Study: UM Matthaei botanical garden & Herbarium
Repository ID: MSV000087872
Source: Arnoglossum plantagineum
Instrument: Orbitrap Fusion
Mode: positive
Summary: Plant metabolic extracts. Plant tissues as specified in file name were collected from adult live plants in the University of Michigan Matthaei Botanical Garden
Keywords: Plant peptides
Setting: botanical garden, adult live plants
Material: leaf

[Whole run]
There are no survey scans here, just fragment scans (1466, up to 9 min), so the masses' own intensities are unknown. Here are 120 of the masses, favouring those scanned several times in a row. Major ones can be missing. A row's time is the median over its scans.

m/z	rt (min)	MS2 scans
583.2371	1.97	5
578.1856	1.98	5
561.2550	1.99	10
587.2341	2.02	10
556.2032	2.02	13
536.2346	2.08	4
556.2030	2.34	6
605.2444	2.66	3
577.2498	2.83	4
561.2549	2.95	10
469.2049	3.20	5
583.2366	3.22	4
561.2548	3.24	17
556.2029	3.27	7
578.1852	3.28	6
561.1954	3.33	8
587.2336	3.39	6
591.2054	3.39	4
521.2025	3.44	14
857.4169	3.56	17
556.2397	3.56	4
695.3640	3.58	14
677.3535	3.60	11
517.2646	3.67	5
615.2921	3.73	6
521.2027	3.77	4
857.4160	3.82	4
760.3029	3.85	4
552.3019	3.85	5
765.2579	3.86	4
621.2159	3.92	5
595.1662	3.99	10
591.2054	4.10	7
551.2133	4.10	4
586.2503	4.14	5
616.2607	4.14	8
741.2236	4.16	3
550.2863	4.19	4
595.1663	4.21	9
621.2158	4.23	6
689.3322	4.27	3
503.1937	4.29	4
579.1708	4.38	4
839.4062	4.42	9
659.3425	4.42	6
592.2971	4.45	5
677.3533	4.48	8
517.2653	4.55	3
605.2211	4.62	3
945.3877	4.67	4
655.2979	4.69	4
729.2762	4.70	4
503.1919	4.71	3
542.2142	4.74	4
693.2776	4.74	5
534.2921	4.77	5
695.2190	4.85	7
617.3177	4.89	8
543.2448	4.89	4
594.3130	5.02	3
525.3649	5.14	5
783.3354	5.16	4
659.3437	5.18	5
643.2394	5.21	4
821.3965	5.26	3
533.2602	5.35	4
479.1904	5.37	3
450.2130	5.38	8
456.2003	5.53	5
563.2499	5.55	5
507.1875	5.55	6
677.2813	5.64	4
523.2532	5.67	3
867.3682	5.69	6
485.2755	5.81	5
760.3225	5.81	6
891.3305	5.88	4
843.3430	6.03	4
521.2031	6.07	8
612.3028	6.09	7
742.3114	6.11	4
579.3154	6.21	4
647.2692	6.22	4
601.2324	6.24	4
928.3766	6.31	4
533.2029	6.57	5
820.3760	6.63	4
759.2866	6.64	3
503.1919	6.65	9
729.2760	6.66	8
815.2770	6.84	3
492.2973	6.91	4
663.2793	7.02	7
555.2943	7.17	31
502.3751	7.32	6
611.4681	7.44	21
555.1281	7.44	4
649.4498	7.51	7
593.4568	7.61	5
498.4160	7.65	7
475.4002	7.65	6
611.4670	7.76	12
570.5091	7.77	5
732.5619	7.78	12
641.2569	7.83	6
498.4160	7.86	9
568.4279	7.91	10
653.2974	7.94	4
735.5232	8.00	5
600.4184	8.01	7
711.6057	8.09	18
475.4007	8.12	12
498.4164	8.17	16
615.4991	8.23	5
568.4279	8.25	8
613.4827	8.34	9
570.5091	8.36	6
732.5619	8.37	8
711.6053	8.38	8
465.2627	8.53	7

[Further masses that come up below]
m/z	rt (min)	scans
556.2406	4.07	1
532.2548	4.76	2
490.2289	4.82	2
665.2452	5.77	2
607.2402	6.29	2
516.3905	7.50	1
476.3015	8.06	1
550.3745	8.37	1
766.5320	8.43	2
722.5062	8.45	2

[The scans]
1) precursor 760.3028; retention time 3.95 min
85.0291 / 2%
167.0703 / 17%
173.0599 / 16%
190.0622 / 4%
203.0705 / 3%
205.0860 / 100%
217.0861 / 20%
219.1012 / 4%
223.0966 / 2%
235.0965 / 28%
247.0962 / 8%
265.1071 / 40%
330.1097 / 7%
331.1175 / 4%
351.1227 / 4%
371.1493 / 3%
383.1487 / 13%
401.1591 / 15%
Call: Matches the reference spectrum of Eleutheroside E. Formula C34H46O18, ion [M+NH4]+, structure COc1cc(C2OCC3C(c4cc(OC)c(OC5OC(CO)C(O)C(O)C5O)c(OC)c4)OCC23)cc(OC)c1OC1OC(CO)C(O)C(O)C1O. Isomers are not excluded.
Assigned peaks:
  401.1591 C22H25O7+
  383.1487 C22H23O6+
  371.1493 C21H23O6+
  351.1227 C21H19O5+
  331.1175 C18H19O6+
  265.1071 C14H17O5+
  247.0962 C14H15O4+
  235.0965 C13H15O4+
  219.1012 C13H15O3+
  217.0861 C13H13O3+
  205.0860 C12H13O3+
  203.0705 C12H11O3+
  173.0599 C11H9O2+
  167.0703 C9H11O3+

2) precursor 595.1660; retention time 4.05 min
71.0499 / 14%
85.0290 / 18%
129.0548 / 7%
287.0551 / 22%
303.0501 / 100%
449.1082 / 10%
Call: [M+H]+ of Quercetin-3,7-O-alpha-L-dirhamnopyranoside (C27H30O15); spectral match. CC1OC(Oc2cc(O)c3c(=O)c(OC4OC(C)C(O)C(O)C4O)c(-c4ccc(O)c(O)c4)oc3c2)C(O)C(O)C1O No standard was run, so an isomer is possible.
Assigned peaks:
  449.1082 C21H21O11+ (loss of C6H10O4)
  303.0501 C15H11O7+
  287.0551 C15H11O6+
  129.0548 C6H9O3+
  85.0290 C4H5O2+
  71.0499 C4H7O+

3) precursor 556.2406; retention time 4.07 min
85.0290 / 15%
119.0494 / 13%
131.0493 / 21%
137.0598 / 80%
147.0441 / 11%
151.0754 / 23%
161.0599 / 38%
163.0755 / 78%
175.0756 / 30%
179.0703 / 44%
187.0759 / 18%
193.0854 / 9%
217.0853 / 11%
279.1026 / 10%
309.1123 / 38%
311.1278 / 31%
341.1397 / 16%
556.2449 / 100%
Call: C26H34O12, [M+NH4]+: COc1ccc(C(OC2OC(CO)C(O)C(O)C2O)C(CO)Oc2ccc(C=CCO)cc2OC)cc1O or an isomer (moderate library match).
Assigned peaks:
  556.2449 C26H38NO12+ precursor
  279.1026 C18H15O3+
  217.0853 C13H13O3+
  193.0854 C11H13O3+
  187.0759 C12H11O2+
  179.0703 C10H11O3+
  175.0756 C11H11O2+
  163.0755 C10H11O2+
  161.0599 C10H9O2+
  151.0754 C9H11O2+
  147.0441 C9H7O2+
  137.0598 C8H9O2+
  131.0493 C9H7O+
  119.0494 C8H7O+

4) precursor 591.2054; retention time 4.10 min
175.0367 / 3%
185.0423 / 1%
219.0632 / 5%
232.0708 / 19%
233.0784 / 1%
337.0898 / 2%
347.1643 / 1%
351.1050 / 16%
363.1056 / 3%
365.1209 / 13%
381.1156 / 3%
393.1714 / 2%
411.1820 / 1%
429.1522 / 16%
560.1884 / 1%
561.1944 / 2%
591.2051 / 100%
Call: [M+Na]+ of C27H36O13; a weak lead is Citrusin B, COc1cc(C(O)C(CO)Oc2c(OC)cc(C=CCO)cc2OC)ccc1OC1OC(CO)C(O)C(O)C1O or something close to it.
Assigned peaks:
  591.2051 C27H36NaO13+ precursor
  561.1944 C26H34NaO12+ (loss of CH2O)
  429.1522 C21H26NaO8+ (loss of C6H10O5)
  393.1714 C24H25O5+
  381.1156 C16H22NaO9+
  365.1209 C16H22NaO8+
  363.1056 C16H20NaO8+
  351.1050 C15H20NaO8+
  337.0898 C14H18NaO8+
  232.0708 C11H13NaO4+•
  219.0632 C10H12NaO4+
  175.0367 C8H8NaO3+

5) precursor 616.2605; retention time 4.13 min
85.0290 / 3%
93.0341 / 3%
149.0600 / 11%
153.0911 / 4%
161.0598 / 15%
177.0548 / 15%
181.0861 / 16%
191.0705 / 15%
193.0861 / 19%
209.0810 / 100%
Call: [M+NH4]+ of C28H38O14; a weak lead is COc1cc(C=CCO)cc(OC)c1OC(CO)C(O)c1cc(OC)c(OC2OC(CO)C(O)C(O)C2O)c(OC)c1 or something close to it.
Assigned peaks:
  209.0810 C11H13O4+
  193.0861 C11H13O3+
  191.0705 C11H11O3+
  181.0861 C10H13O3+
  177.0548 C10H9O3+
  161.0598 C10H9O2+
  153.0911 C9H13O2+
  149.0600 C9H9O2+
Possible structures for C28H38O14 [M+NH4]+ (probability):
  COc1cc(C=CCO)cc(OC)c1OC(CO)C(O)c1cc(OC)c(OC2OC(CO)C(O)C(O)C2O)c(OC)c1: 0.11
  COc1cc(C(O)C(COC2OC(CO)C(O)C(O)C2O)Oc2c(OC)cc(C=CCO)cc2OC)cc(OC)c1O: 0.09
  COc1cc(C(O)C(CO)Oc2c(OC)cc(C=CCOC3OC(CO)C(O)C(O)C3O)cc2OC)cc(OC)c1O: 0.04
  COc1cc(C(O)C(COC2C(O)OC(CO)C(O)C2O)Oc2c(OC)cc(C=CCO)cc2OC)cc(OC)c1O: 0.03
  none of these: 0.73

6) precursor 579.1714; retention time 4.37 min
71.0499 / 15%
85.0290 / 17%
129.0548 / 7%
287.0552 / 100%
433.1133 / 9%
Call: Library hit: Kaempferitrin; C27H30O14; [M+H]+; CC1OC(Oc2cc(O)c3c(=O)c(OC4OC(C)C(O)C(O)C4O)c(-c4ccc(O)cc4)oc3c2)C(O)C(O)C1O. No standard was run, so an isomer is possible.
Assigned peaks:
  433.1133 C21H21O10+ (loss of C6H10O4)
  287.0552 C15H11O6+
  129.0548 C6H9O3+
  85.0290 C4H5O2+
  71.0499 C4H7O+

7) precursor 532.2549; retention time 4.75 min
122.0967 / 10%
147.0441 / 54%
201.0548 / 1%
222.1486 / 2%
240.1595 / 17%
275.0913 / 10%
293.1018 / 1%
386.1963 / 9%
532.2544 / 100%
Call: [M+H]+ of C28H37NO9; a weak lead is CC=C(C)C(=O)OC1CN2CCCC2C1COC(=O)C=Cc1ccc(OC2OC(C)C(O)C(O)C2O)cc1 or something close to it.
Assigned peaks:
  532.2544 C28H38NO9+ precursor
  386.1963 C22H28NO5+ (loss of C6H10O4)
  275.0913 C15H15O5+
  240.1595 C13H22NO3+
  147.0441 C9H7O2+
  122.0967 C8H12N+

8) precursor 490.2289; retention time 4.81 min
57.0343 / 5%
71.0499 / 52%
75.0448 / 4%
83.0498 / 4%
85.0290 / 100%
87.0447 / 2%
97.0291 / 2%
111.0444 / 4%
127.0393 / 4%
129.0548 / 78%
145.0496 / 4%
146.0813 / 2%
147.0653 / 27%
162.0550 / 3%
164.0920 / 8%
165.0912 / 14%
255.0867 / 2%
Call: [M+NH4]+ of C22H32O11; a weak lead is Eugenol rutinoside, C=CCc1ccc(OC2OC(COC3OC(C)C(O)C(O)C3O)C(O)C(O)C2O)c(OC)c1 or something close to it.
Assigned peaks:
  165.0912 C10H13O2+
  164.0920 C6H14NO4+
  147.0653 C6H11O4+
  145.0496 C6H9O4+
  129.0548 C6H9O3+
  127.0393 C6H7O3+
  111.0444 C6H7O2+
  85.0290 C4H5O2+
  83.0498 C5H7O+
  75.0448 C3H7O2+
  71.0499 C4H7O+
  57.0343 C3H5O+
Possible structures for C22H32O11 [M+NH4]+ (probability):
  Eugenol rutinoside, C=CCc1ccc(OC2OC(COC3OC(C)C(O)C(O)C3O)C(O)C(O)C2O)c(OC)c1: 0.35
  none of these: 0.65

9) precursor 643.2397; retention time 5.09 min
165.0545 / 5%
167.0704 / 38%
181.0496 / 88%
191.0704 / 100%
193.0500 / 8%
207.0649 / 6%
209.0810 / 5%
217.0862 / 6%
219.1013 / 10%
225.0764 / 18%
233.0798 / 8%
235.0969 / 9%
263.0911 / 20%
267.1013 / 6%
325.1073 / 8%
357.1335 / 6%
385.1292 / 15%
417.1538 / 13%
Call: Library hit: HDPP-syringaresinol; C33H38O13; [M+H]+; COc1cc(C(=O)C(CO)Oc2c(OC)cc(C3OCC4C(c5cc(OC)c(O)c(OC)c5)OCC34)cc2OC)cc(OC)c1O.
Assigned peaks:
  417.1538 C22H25O8+
  385.1292 C21H21O7+
  357.1335 C20H21O6+
  325.1073 C19H17O5+
  267.1013 C17H15O3+
  263.0911 C14H15O5+
  235.0969 C13H15O4+
  225.0764 C11H13O5+ (piece *C(CO)C(=O)c1cc(OC)c(O)c(OC)c1)
  219.1013 C13H15O3+
  217.0862 C13H13O3+
  209.0810 C11H13O4+
  207.0649 C11H11O4+
  193.0500 C10H9O4+
  191.0704 C11H11O3+
  181.0496 C9H9O4+ (piece *C(=O)c1cc(OC)c(O)c(OC)c1)
  167.0704 C9H11O3+
  165.0545 C9H9O3+

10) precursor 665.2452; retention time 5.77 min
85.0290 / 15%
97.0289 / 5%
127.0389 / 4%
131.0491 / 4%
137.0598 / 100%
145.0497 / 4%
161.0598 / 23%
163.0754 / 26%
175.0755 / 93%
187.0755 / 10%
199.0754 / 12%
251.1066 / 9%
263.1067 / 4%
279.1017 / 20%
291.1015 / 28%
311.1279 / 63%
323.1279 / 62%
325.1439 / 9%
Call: [M+H-H2O]+ of C32H42O16; a weak lead is COc1cc(C2Oc3c(OC)cc(C=CCOC4OC(CO)C(O)C(O)C4O)cc3C2CO)ccc1OC1OC(CO)C(O)C(O)C1O or something close to it.
Assigned peaks:
  325.1439 C20H21O4+
  323.1279 C20H19O4+
  311.1279 C19H19O4+
  291.1015 C19H15O3+
  279.1017 C18H15O3+
  251.1066 C17H15O2+
  199.0754 C13H11O2+
  187.0755 C12H11O2+
  175.0755 C11H11O2+
  163.0754 C10H11O2+
  161.0598 C10H9O2+
  137.0598 C8H9O2+
  127.0389 C6H7O3+
  97.0289 C5H5O2+
  85.0290 C4H5O2+

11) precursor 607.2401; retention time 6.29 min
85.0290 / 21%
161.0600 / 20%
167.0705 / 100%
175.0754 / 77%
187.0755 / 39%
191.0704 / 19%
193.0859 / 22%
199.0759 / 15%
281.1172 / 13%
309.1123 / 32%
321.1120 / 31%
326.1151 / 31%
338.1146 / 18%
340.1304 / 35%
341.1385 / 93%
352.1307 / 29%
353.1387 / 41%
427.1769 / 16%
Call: [M+H]+ of C30H38O13; a weak lead is Woorenoside II, COc1cc(C2Oc3c(OC)cc(C=CCOC4OC(CO)C(O)C(O)C4O)cc3C2COC(C)=O)cc(OC)c1OC or something close to it.
Assigned peaks:
  427.1769 C24H27O7+ (loss of C6H12O6)
  353.1387 C21H21O5+
  352.1307 C21H20O5+•
  341.1385 C20H21O5+
  340.1304 C20H20O5+•
  338.1146 C20H18O5+•
  326.1151 C19H18O5+•
  321.1120 C20H17O4+
  309.1123 C19H17O4+
  281.1172 C18H17O3+
  199.0759 C13H11O2+
  193.0859 C11H13O3+
  191.0704 C11H11O3+
  187.0755 C12H11O2+
  175.0754 C11H11O2+
  167.0705 C9H11O3+
  161.0600 C10H9O2+
  85.0290 C4H5O2+

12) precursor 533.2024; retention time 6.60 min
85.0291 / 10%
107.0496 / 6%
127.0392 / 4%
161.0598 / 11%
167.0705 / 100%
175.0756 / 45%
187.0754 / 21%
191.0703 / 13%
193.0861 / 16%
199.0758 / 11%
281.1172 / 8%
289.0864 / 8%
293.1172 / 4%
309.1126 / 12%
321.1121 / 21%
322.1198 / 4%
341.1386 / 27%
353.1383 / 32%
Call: [M+H-H2O]+ of C27H34O12; a weak lead is COc1cc(C2Oc3c(OC)cc(C=CCO)cc3C2COC2OC(CO)C(O)C(O)C2O)cc(OC)c1O or something close to it.
Assigned peaks:
  353.1383 C21H21O5+ (loss of C6H12O6)
  341.1386 C20H21O5+ (loss of C7H12O6)
  321.1121 C20H17O4+
  309.1126 C19H17O4+
  293.1172 C19H17O3+
  289.0864 C19H13O3+
  281.1172 C18H17O3+
  199.0758 C13H11O2+
  193.0861 C11H13O3+
  191.0703 C11H11O3+
  187.0754 C12H11O2+
  175.0756 C11H11O2+
  167.0705 C9H11O3+
  161.0598 C10H9O2+
  107.0496 C7H7O+
  85.0291 C4H5O2+

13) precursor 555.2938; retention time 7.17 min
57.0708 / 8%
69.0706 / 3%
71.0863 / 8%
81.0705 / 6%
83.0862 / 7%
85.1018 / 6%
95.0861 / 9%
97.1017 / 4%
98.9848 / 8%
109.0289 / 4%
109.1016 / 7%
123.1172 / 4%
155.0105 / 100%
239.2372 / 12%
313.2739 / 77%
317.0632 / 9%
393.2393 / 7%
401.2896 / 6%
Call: Likely the lipid LPI 16:0 (C25H49O12P, [M+H-H2O]+).
Assigned peaks:
  401.2896 C22H41O6+ (loss of C3H7O5P)
  393.2393 C19H38O6P+ (loss of C6H10O5)
  317.0632 C9H18O10P+
  313.2739 C19H37O3+
  239.2372 C16H31O+
  155.0105 C3H8O5P+
  123.1172 C9H15+
  109.1016 C8H13+
  109.0289 C6H5O2+
  98.9848 H4O4P+
  97.1017 C7H13+
  95.0861 C7H11+
  85.1018 C6H13+
  83.0862 C6H11+
  81.0705 C6H9+
  71.0863 C5H11+
  57.0708 C4H9+

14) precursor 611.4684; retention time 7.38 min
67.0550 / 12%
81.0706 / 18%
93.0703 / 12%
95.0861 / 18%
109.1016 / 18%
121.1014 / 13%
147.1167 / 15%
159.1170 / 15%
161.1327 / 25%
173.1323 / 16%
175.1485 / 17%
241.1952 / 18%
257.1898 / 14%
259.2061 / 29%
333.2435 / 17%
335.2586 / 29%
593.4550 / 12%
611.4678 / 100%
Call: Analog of DG 36:6; mass difference -2.0157, -H2. (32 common, 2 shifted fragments) Likely C39H62O5, observed as [M+H]+. Treat the relationship as a lead only.
Assigned peaks:
  611.4678 C39H63O5+ precursor
  335.2586 C21H35O3+
  333.2435 C21H33O3+
  259.2061 C18H27O+
  257.1898 C18H25O+
  175.1485 C13H19+
  173.1323 C13H17+
  161.1327 C12H17+
  159.1170 C12H15+
  147.1167 C11H15+
  121.1014 C9H13+
  109.1016 C8H13+
  95.0861 C7H11+
  93.0703 C7H9+
  81.0706 C6H9+
  67.0550 C5H7+

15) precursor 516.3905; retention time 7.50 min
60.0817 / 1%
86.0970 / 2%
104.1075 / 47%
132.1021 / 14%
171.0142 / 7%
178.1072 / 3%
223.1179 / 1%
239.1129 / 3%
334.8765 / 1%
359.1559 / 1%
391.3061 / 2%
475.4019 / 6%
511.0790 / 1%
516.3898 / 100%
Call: [M+H]+ of C28H53NO7; a weak lead is LDGCC 18:1, CCCCCCCCC=CCCCCCCCC(=O)OCC(O)COC(OCC[N+](C)(C)C)C(=O)[O-] or something close to it. This scan alone may not settle the call.
Assigned peaks:
  516.3898 C28H54NO7+ precursor
  391.3061 C21H43O6+ (loss of C7H11NO)
  239.1129 C9H19O7+
  178.1072 C7H16NO4+
  132.1021 C6H14NO2+
  104.1075 C5H14NO+
  86.0970 C5H12N+

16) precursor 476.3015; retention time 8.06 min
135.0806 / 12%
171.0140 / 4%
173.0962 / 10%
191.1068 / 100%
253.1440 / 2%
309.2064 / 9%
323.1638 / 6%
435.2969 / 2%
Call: [M+NH4]+ of C27H38O6, probably CCCCOCCOCC(O)COc1ccc(C(C)(C)c2ccc(OCC3CO3)cc2)cc1.
Assigned peaks:
  309.2064 C18H29O4+ (piece *C(C)(C)c1ccc(OCC(O)COCCOCCCC)cc1)
  191.1068 C12H15O2+ (piece *C(C)(C)c1ccc(OCC2CO2)cc1)
  173.0962 C12H13O+
  135.0806 C9H11O+
Possible structures for C27H38O6 [M+NH4]+ (probability):
  CCCCOCCOCC(O)COc1ccc(C(C)(C)c2ccc(OCC3CO3)cc2)cc1: 0.77
  none of these: 0.23

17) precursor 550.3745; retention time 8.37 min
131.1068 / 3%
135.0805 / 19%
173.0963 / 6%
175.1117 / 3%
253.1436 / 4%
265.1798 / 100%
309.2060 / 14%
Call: Tentatively CCCCOCCOCC(O)COc1ccc(C(C)(C)c2ccc(OCC(O)COCCCC)cc2)cc1 (C31H48O7, [M+NH4]+).
Assigned peaks:
  309.2060 C18H29O4+
  265.1798 C16H25O3+
  173.0963 C12H13O+
  135.0805 C9H11O+
Possible structures for C31H48O7 [M+NH4]+ (probability):
  CCCCOCCOCC(O)COc1ccc(C(C)(C)c2ccc(OCC(O)COCCCC)cc2)cc1: 0.65
  CC(C)COCCOCC(O)COc1ccc(C(C)(C)c2ccc(OCC(O)COCC(C)C)cc2)cc1 (in silico): 0.03
  none of these: 0.32

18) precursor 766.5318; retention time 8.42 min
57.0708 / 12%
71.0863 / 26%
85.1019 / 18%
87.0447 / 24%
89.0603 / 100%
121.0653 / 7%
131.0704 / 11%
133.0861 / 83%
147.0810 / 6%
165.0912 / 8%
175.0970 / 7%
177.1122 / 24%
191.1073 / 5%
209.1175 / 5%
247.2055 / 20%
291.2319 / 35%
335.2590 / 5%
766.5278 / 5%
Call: [M+NH4]+ of C39H72O13; a weak lead is CCCCCCCCCc1ccc(OCCOCCOCCOCCOCCOCCOCCOCCOCCOCCOCCOCCO)cc1 or something close to it.
Assigned peaks:
  766.5278 C39H76NO13+ precursor
  335.2590 C21H35O3+
  291.2319 C19H31O2+
  247.2055 C17H27O+
  209.1175 C12H17O3+
  191.1073 C12H15O2+
  177.1122 C8H17O4+
  175.0970 C8H15O4+
  165.0912 C10H13O2+
  147.0810 C10H11O+
  133.0861 C6H13O3+
  131.0704 C6H11O3+
  121.0653 C8H9O+
  89.0603 C4H9O2+
  87.0447 C4H7O2+
  85.1019 C6H13+
  71.0863 C5H11+
  57.0708 C4H9+
Possible structures for C39H72O13 [M+NH4]+ (probability):
  CCCCCCCCCc1ccc(OCCOCCOCCOCCOCCOCCOCCOCCOCCOCCOCCOCCO)cc1: 0.33
  CCCCCCC(C)(C)c1ccc(OCCOCCOCCOCCOCCOCCOCCOCCOCCOCCOCCOCCO)cc1: 0.04
  none of these: 0.63

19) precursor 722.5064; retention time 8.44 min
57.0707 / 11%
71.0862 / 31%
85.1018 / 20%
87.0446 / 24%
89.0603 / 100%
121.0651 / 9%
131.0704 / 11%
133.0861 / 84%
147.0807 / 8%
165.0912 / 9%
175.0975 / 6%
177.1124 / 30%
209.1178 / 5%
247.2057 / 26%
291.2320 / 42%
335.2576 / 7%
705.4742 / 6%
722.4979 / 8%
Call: [M+NH4]+ of C37H68O12; a weak lead is CCCCCCCCCc1ccc(OCCOCCOCCOCCOCCOCCOCCOCCOCCOCCOCCO)cc1 or something close to it.
Assigned peaks:
  722.4979 C37H72NO12+ precursor
  335.2576 C21H35O3+
  291.2320 C19H31O2+
  247.2057 C17H27O+
  209.1178 C12H17O3+
  177.1124 C8H17O4+
  175.0975 C8H15O4+
  165.0912 C10H13O2+
  147.0807 C10H11O+
  133.0861 C6H13O3+
  131.0704 C6H11O3+
  121.0651 C8H9O+
  89.0603 C4H9O2+
  87.0446 C4H7O2+
  85.1018 C6H13+
  71.0862 C5H11+
  57.0707 C4H9+
Possible structures for C37H68O12 [M+NH4]+ (probability):
  CCCCCCCCCc1ccc(OCCOCCOCCOCCOCCOCCOCCOCCOCCOCCOCCO)cc1: 0.37
  CCCCCCC(C)(C)c1ccc(OCCOCCOCCOCCOCCOCCOCCOCCOCCOCCOCCO)cc1: 0.11
  CCC(C)CCC(CC)c1ccc(OCCOCCOCCOCCOCCOCCOCCOCCOCCOCCOCCO)cc1: 0.06
  none of these: 0.46

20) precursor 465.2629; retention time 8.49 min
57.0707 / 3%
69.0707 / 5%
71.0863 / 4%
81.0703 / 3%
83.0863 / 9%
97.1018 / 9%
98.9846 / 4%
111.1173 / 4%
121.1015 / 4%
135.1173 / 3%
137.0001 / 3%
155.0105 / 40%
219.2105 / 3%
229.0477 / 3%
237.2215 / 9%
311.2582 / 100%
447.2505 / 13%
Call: Tentatively the lipid LPG 16:1 (C22H43O9P, [M+H-H2O]+).
Assigned peaks:
  447.2505 C22H40O7P+ (loss of H2O)
  311.2582 C19H35O3+ (loss of C3H7O5P)
  237.2215 C16H29O+
  155.0105 C3H8O5P+
  121.1015 C9H13+
  111.1173 C8H15+
  98.9846 H4O4P+
  97.1018 C7H13+
  83.0863 C6H11+
  69.0707 C5H9+

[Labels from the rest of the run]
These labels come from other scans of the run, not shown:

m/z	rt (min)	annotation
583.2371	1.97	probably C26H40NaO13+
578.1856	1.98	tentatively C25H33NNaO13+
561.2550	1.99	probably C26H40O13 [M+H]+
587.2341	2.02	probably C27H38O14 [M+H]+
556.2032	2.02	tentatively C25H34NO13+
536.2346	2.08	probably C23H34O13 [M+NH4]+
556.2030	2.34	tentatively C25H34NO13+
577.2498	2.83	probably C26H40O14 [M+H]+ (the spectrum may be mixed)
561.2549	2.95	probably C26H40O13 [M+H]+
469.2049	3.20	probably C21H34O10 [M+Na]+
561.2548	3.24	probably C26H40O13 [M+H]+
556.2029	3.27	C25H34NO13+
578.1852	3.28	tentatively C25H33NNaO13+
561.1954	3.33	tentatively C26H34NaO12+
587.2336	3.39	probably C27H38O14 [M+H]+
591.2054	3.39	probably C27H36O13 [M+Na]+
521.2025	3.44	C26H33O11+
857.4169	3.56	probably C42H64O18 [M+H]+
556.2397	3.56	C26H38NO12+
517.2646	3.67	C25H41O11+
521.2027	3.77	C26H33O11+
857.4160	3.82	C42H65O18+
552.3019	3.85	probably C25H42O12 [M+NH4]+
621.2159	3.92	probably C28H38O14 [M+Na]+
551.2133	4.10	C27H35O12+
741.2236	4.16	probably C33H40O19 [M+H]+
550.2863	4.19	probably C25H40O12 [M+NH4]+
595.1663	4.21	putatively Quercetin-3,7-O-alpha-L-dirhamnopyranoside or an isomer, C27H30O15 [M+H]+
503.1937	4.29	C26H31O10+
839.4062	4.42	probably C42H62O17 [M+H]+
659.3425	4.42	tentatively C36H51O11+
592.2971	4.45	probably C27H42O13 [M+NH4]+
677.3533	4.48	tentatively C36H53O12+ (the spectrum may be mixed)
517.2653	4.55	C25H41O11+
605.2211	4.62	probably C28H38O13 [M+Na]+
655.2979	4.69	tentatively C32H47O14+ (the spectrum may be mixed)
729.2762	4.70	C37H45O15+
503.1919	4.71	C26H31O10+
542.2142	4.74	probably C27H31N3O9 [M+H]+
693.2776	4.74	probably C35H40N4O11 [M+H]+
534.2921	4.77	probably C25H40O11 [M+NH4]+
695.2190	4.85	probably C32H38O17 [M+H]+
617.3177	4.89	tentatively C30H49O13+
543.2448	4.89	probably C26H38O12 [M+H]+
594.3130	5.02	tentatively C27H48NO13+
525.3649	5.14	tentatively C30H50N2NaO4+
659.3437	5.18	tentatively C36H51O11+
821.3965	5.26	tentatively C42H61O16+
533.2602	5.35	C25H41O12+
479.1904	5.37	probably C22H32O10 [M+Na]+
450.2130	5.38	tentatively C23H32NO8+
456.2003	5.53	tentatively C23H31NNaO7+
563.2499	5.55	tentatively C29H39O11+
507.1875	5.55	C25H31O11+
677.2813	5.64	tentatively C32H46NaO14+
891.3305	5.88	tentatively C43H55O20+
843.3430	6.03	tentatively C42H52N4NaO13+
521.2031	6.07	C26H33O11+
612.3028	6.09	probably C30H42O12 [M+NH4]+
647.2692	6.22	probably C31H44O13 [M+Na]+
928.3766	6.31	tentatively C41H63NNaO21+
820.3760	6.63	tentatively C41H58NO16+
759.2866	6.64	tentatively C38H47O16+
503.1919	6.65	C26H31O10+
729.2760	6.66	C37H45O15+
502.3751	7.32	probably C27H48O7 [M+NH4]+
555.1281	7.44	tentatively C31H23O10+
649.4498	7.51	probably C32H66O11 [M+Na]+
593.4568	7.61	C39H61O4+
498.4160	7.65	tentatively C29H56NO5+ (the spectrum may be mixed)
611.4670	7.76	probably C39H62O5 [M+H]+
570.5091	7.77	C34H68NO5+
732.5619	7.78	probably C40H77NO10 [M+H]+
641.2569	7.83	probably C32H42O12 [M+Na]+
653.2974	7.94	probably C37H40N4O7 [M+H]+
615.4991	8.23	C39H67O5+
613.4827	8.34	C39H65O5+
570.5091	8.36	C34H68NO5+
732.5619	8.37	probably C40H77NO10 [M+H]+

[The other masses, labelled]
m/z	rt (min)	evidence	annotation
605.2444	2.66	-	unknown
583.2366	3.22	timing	probably [M+Na]+ of the molecule that gives 561.2548 (C26H40O13)
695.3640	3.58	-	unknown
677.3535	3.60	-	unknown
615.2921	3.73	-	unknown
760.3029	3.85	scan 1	putatively Eleutheroside E or an isomer, C34H46O18 [M+NH4]+
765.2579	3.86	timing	probably [M+Na]+ of the molecule that gives 760.3029 (putatively Eleutheroside E or an isomer)
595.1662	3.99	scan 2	putatively Quercetin-3,7-O-alpha-L-dirhamnopyranoside or an isomer, C27H30O15 [M+H]+
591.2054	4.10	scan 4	tentatively Citrusin B or an isomer, C27H36O13 [M+Na]+
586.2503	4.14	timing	probably [M+NH4]+ of the molecule that gives 591.2054 (tentatively Citrusin B or an isomer)
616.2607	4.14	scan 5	tentatively COc1cc(C=CCO)cc(OC)c1OC(CO)C(O)c1cc(OC)c(OC2OC(CO)C(O)C(O)C2O)c(OC)c1 or an isomer, C28H38O14 [M+NH4]+
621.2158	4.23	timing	probably [M+Na]+ of the molecule that gives 616.2607 (C28H38O14)
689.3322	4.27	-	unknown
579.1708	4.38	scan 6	putatively Kaempferitrin or an isomer, C27H30O14 [M+H]+
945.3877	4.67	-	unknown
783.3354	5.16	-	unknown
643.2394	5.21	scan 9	putatively HDPP-syringaresinol, C33H38O13 [M+H]+
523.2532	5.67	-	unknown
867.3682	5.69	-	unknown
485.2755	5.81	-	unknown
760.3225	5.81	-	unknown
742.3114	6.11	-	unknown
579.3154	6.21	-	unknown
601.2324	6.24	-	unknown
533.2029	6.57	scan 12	tentatively COc1cc(C2Oc3c(OC)cc(C=CCO)cc3C2COC2OC(CO)C(O)C(O)C2O)cc(OC)c1O or an isomer, C27H34O12 [M+H-H2O]+
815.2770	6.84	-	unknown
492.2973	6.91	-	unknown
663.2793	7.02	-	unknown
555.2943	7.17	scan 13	likely LPI 16:0, C25H49O12P [M+H-H2O]+
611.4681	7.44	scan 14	probably C39H62O5 [M+H]+
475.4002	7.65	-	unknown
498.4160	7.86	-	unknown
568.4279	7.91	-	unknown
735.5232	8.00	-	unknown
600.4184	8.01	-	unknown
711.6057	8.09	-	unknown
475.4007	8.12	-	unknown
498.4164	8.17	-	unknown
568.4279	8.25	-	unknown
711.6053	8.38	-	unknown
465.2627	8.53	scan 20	tentatively LPG 16:1, C22H43O9P [M+H-H2O]+
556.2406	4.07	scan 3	tentatively COc1ccc(C(OC2OC(CO)C(O)C(O)C2O)C(CO)Oc2ccc(C=CCO)cc2OC)cc1O or an isomer, C26H34O12 [M+NH4]+
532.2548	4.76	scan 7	tentatively CC=C(C)C(=O)OC1CN2CCCC2C1COC(=O)C=Cc1ccc(OC2OC(C)C(O)C(O)C2O)cc1 or an isomer, C28H37NO9 [M+H]+
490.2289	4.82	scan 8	tentatively Eugenol rutinoside or an isomer, C22H32O11 [M+NH4]+
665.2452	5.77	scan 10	tentatively COc1cc(C2Oc3c(OC)cc(C=CCOC4OC(CO)C(O)C(O)C4O)cc3C2CO)ccc1OC1OC(CO)C(O)C(O)C1O or an isomer, C32H42O16 [M+H-H2O]+
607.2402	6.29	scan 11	tentatively Woorenoside II or an isomer, C30H38O13 [M+H]+
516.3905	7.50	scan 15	tentatively LDGCC 18:1 or an isomer, C28H53NO7 [M+H]+
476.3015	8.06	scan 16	likely CCCCOCCOCC(O)COc1ccc(C(C)(C)c2ccc(OCC3CO3)cc2)cc1, C27H38O6 [M+NH4]+, usually a lab contaminant
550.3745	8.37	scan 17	tentatively CCCCOCCOCC(O)COc1ccc(C(C)(C)c2ccc(OCC(O)COCCCC)cc2)cc1, C31H48O7 [M+NH4]+, usually a lab contaminant
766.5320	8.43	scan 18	tentatively CCCCCCCCCc1ccc(OCCOCCOCCOCCOCCOCCOCCOCCOCCOCCOCCOCCO)cc1 or an isomer, C39H72O13 [M+NH4]+, usually a lab contaminant
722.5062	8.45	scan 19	tentatively CCCCCCCCCc1ccc(OCCOCCOCCOCCOCCOCCOCCOCCOCCOCCOCCO)cc1 or an isomer, C37H68O12 [M+NH4]+, usually a lab contaminant

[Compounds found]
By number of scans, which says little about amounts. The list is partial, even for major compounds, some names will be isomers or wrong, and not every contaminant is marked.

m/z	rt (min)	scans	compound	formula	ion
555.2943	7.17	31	likely LPI 16:0	C25H49O12P	[M+H-H2O]+
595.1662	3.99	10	putatively Quercetin-3,7-O-alpha-L-dirhamnopyranoside or an isomer	C27H30O15	[M+H]+
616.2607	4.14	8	tentatively COc1cc(C=CCO)cc(OC)c1OC(CO)C(O)c1cc(OC)c(OC2OC(CO)C(O)C(O)C2O)c(OC)c1 or an isomer	C28H38O14	[M+NH4]+
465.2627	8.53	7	tentatively LPG 16:1	C22H43O9P	[M+H-H2O]+
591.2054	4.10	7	tentatively Citrusin B or an isomer	C27H36O13	[M+Na]+
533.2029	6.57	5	tentatively COc1cc(C2Oc3c(OC)cc(C=CCO)cc3C2COC2OC(CO)C(O)C(O)C2O)cc(OC)c1O or an isomer	C27H34O12	[M+H-H2O]+
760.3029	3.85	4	putatively Eleutheroside E or an isomer	C34H46O18	[M+NH4]+
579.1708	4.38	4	putatively Kaempferitrin or an isomer	C27H30O14	[M+H]+
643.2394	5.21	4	putatively HDPP-syringaresinol	C33H38O13	[M+H]+
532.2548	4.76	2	tentatively CC=C(C)C(=O)OC1CN2CCCC2C1COC(=O)C=Cc1ccc(OC2OC(C)C(O)C(O)C2O)cc1 or an isomer	C28H37NO9	[M+H]+
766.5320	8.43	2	tentatively CCCCCCCCCc1ccc(OCCOCCOCCOCCOCCOCCOCCOCCOCCOCCOCCOCCO)cc1 or an isomer, usually a lab contaminant	C39H72O13	[M+NH4]+
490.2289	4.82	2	tentatively Eugenol rutinoside or an isomer	C22H32O11	[M+NH4]+
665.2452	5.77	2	tentatively COc1cc(C2Oc3c(OC)cc(C=CCOC4OC(CO)C(O)C(O)C4O)cc3C2CO)ccc1OC1OC(CO)C(O)C(O)C1O or an isomer	C32H42O16	[M+H-H2O]+
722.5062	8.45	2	tentatively CCCCCCCCCc1ccc(OCCOCCOCCOCCOCCOCCOCCOCCOCCOCCOCCO)cc1 or an isomer, usually a lab contaminant	C37H68O12	[M+NH4]+
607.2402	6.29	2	tentatively Woorenoside II or an isomer	C30H38O13	[M+H]+
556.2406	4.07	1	tentatively COc1ccc(C(OC2OC(CO)C(O)C(O)C2O)C(CO)Oc2ccc(C=CCO)cc2OC)cc1O or an isomer	C26H34O12	[M+NH4]+
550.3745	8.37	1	tentatively CCCCOCCOCC(O)COc1ccc(C(C)(C)c2ccc(OCC(O)COCCCC)cc2)cc1, usually a lab contaminant	C31H48O7	[M+NH4]+
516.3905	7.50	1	tentatively LDGCC 18:1 or an isomer	C28H53NO7	[M+H]+
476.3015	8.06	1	likely CCCCOCCOCC(O)COc1ccc(C(C)(C)c2ccc(OCC3CO3)cc2)cc1, usually a lab contaminant	C27H38O6	[M+NH4]+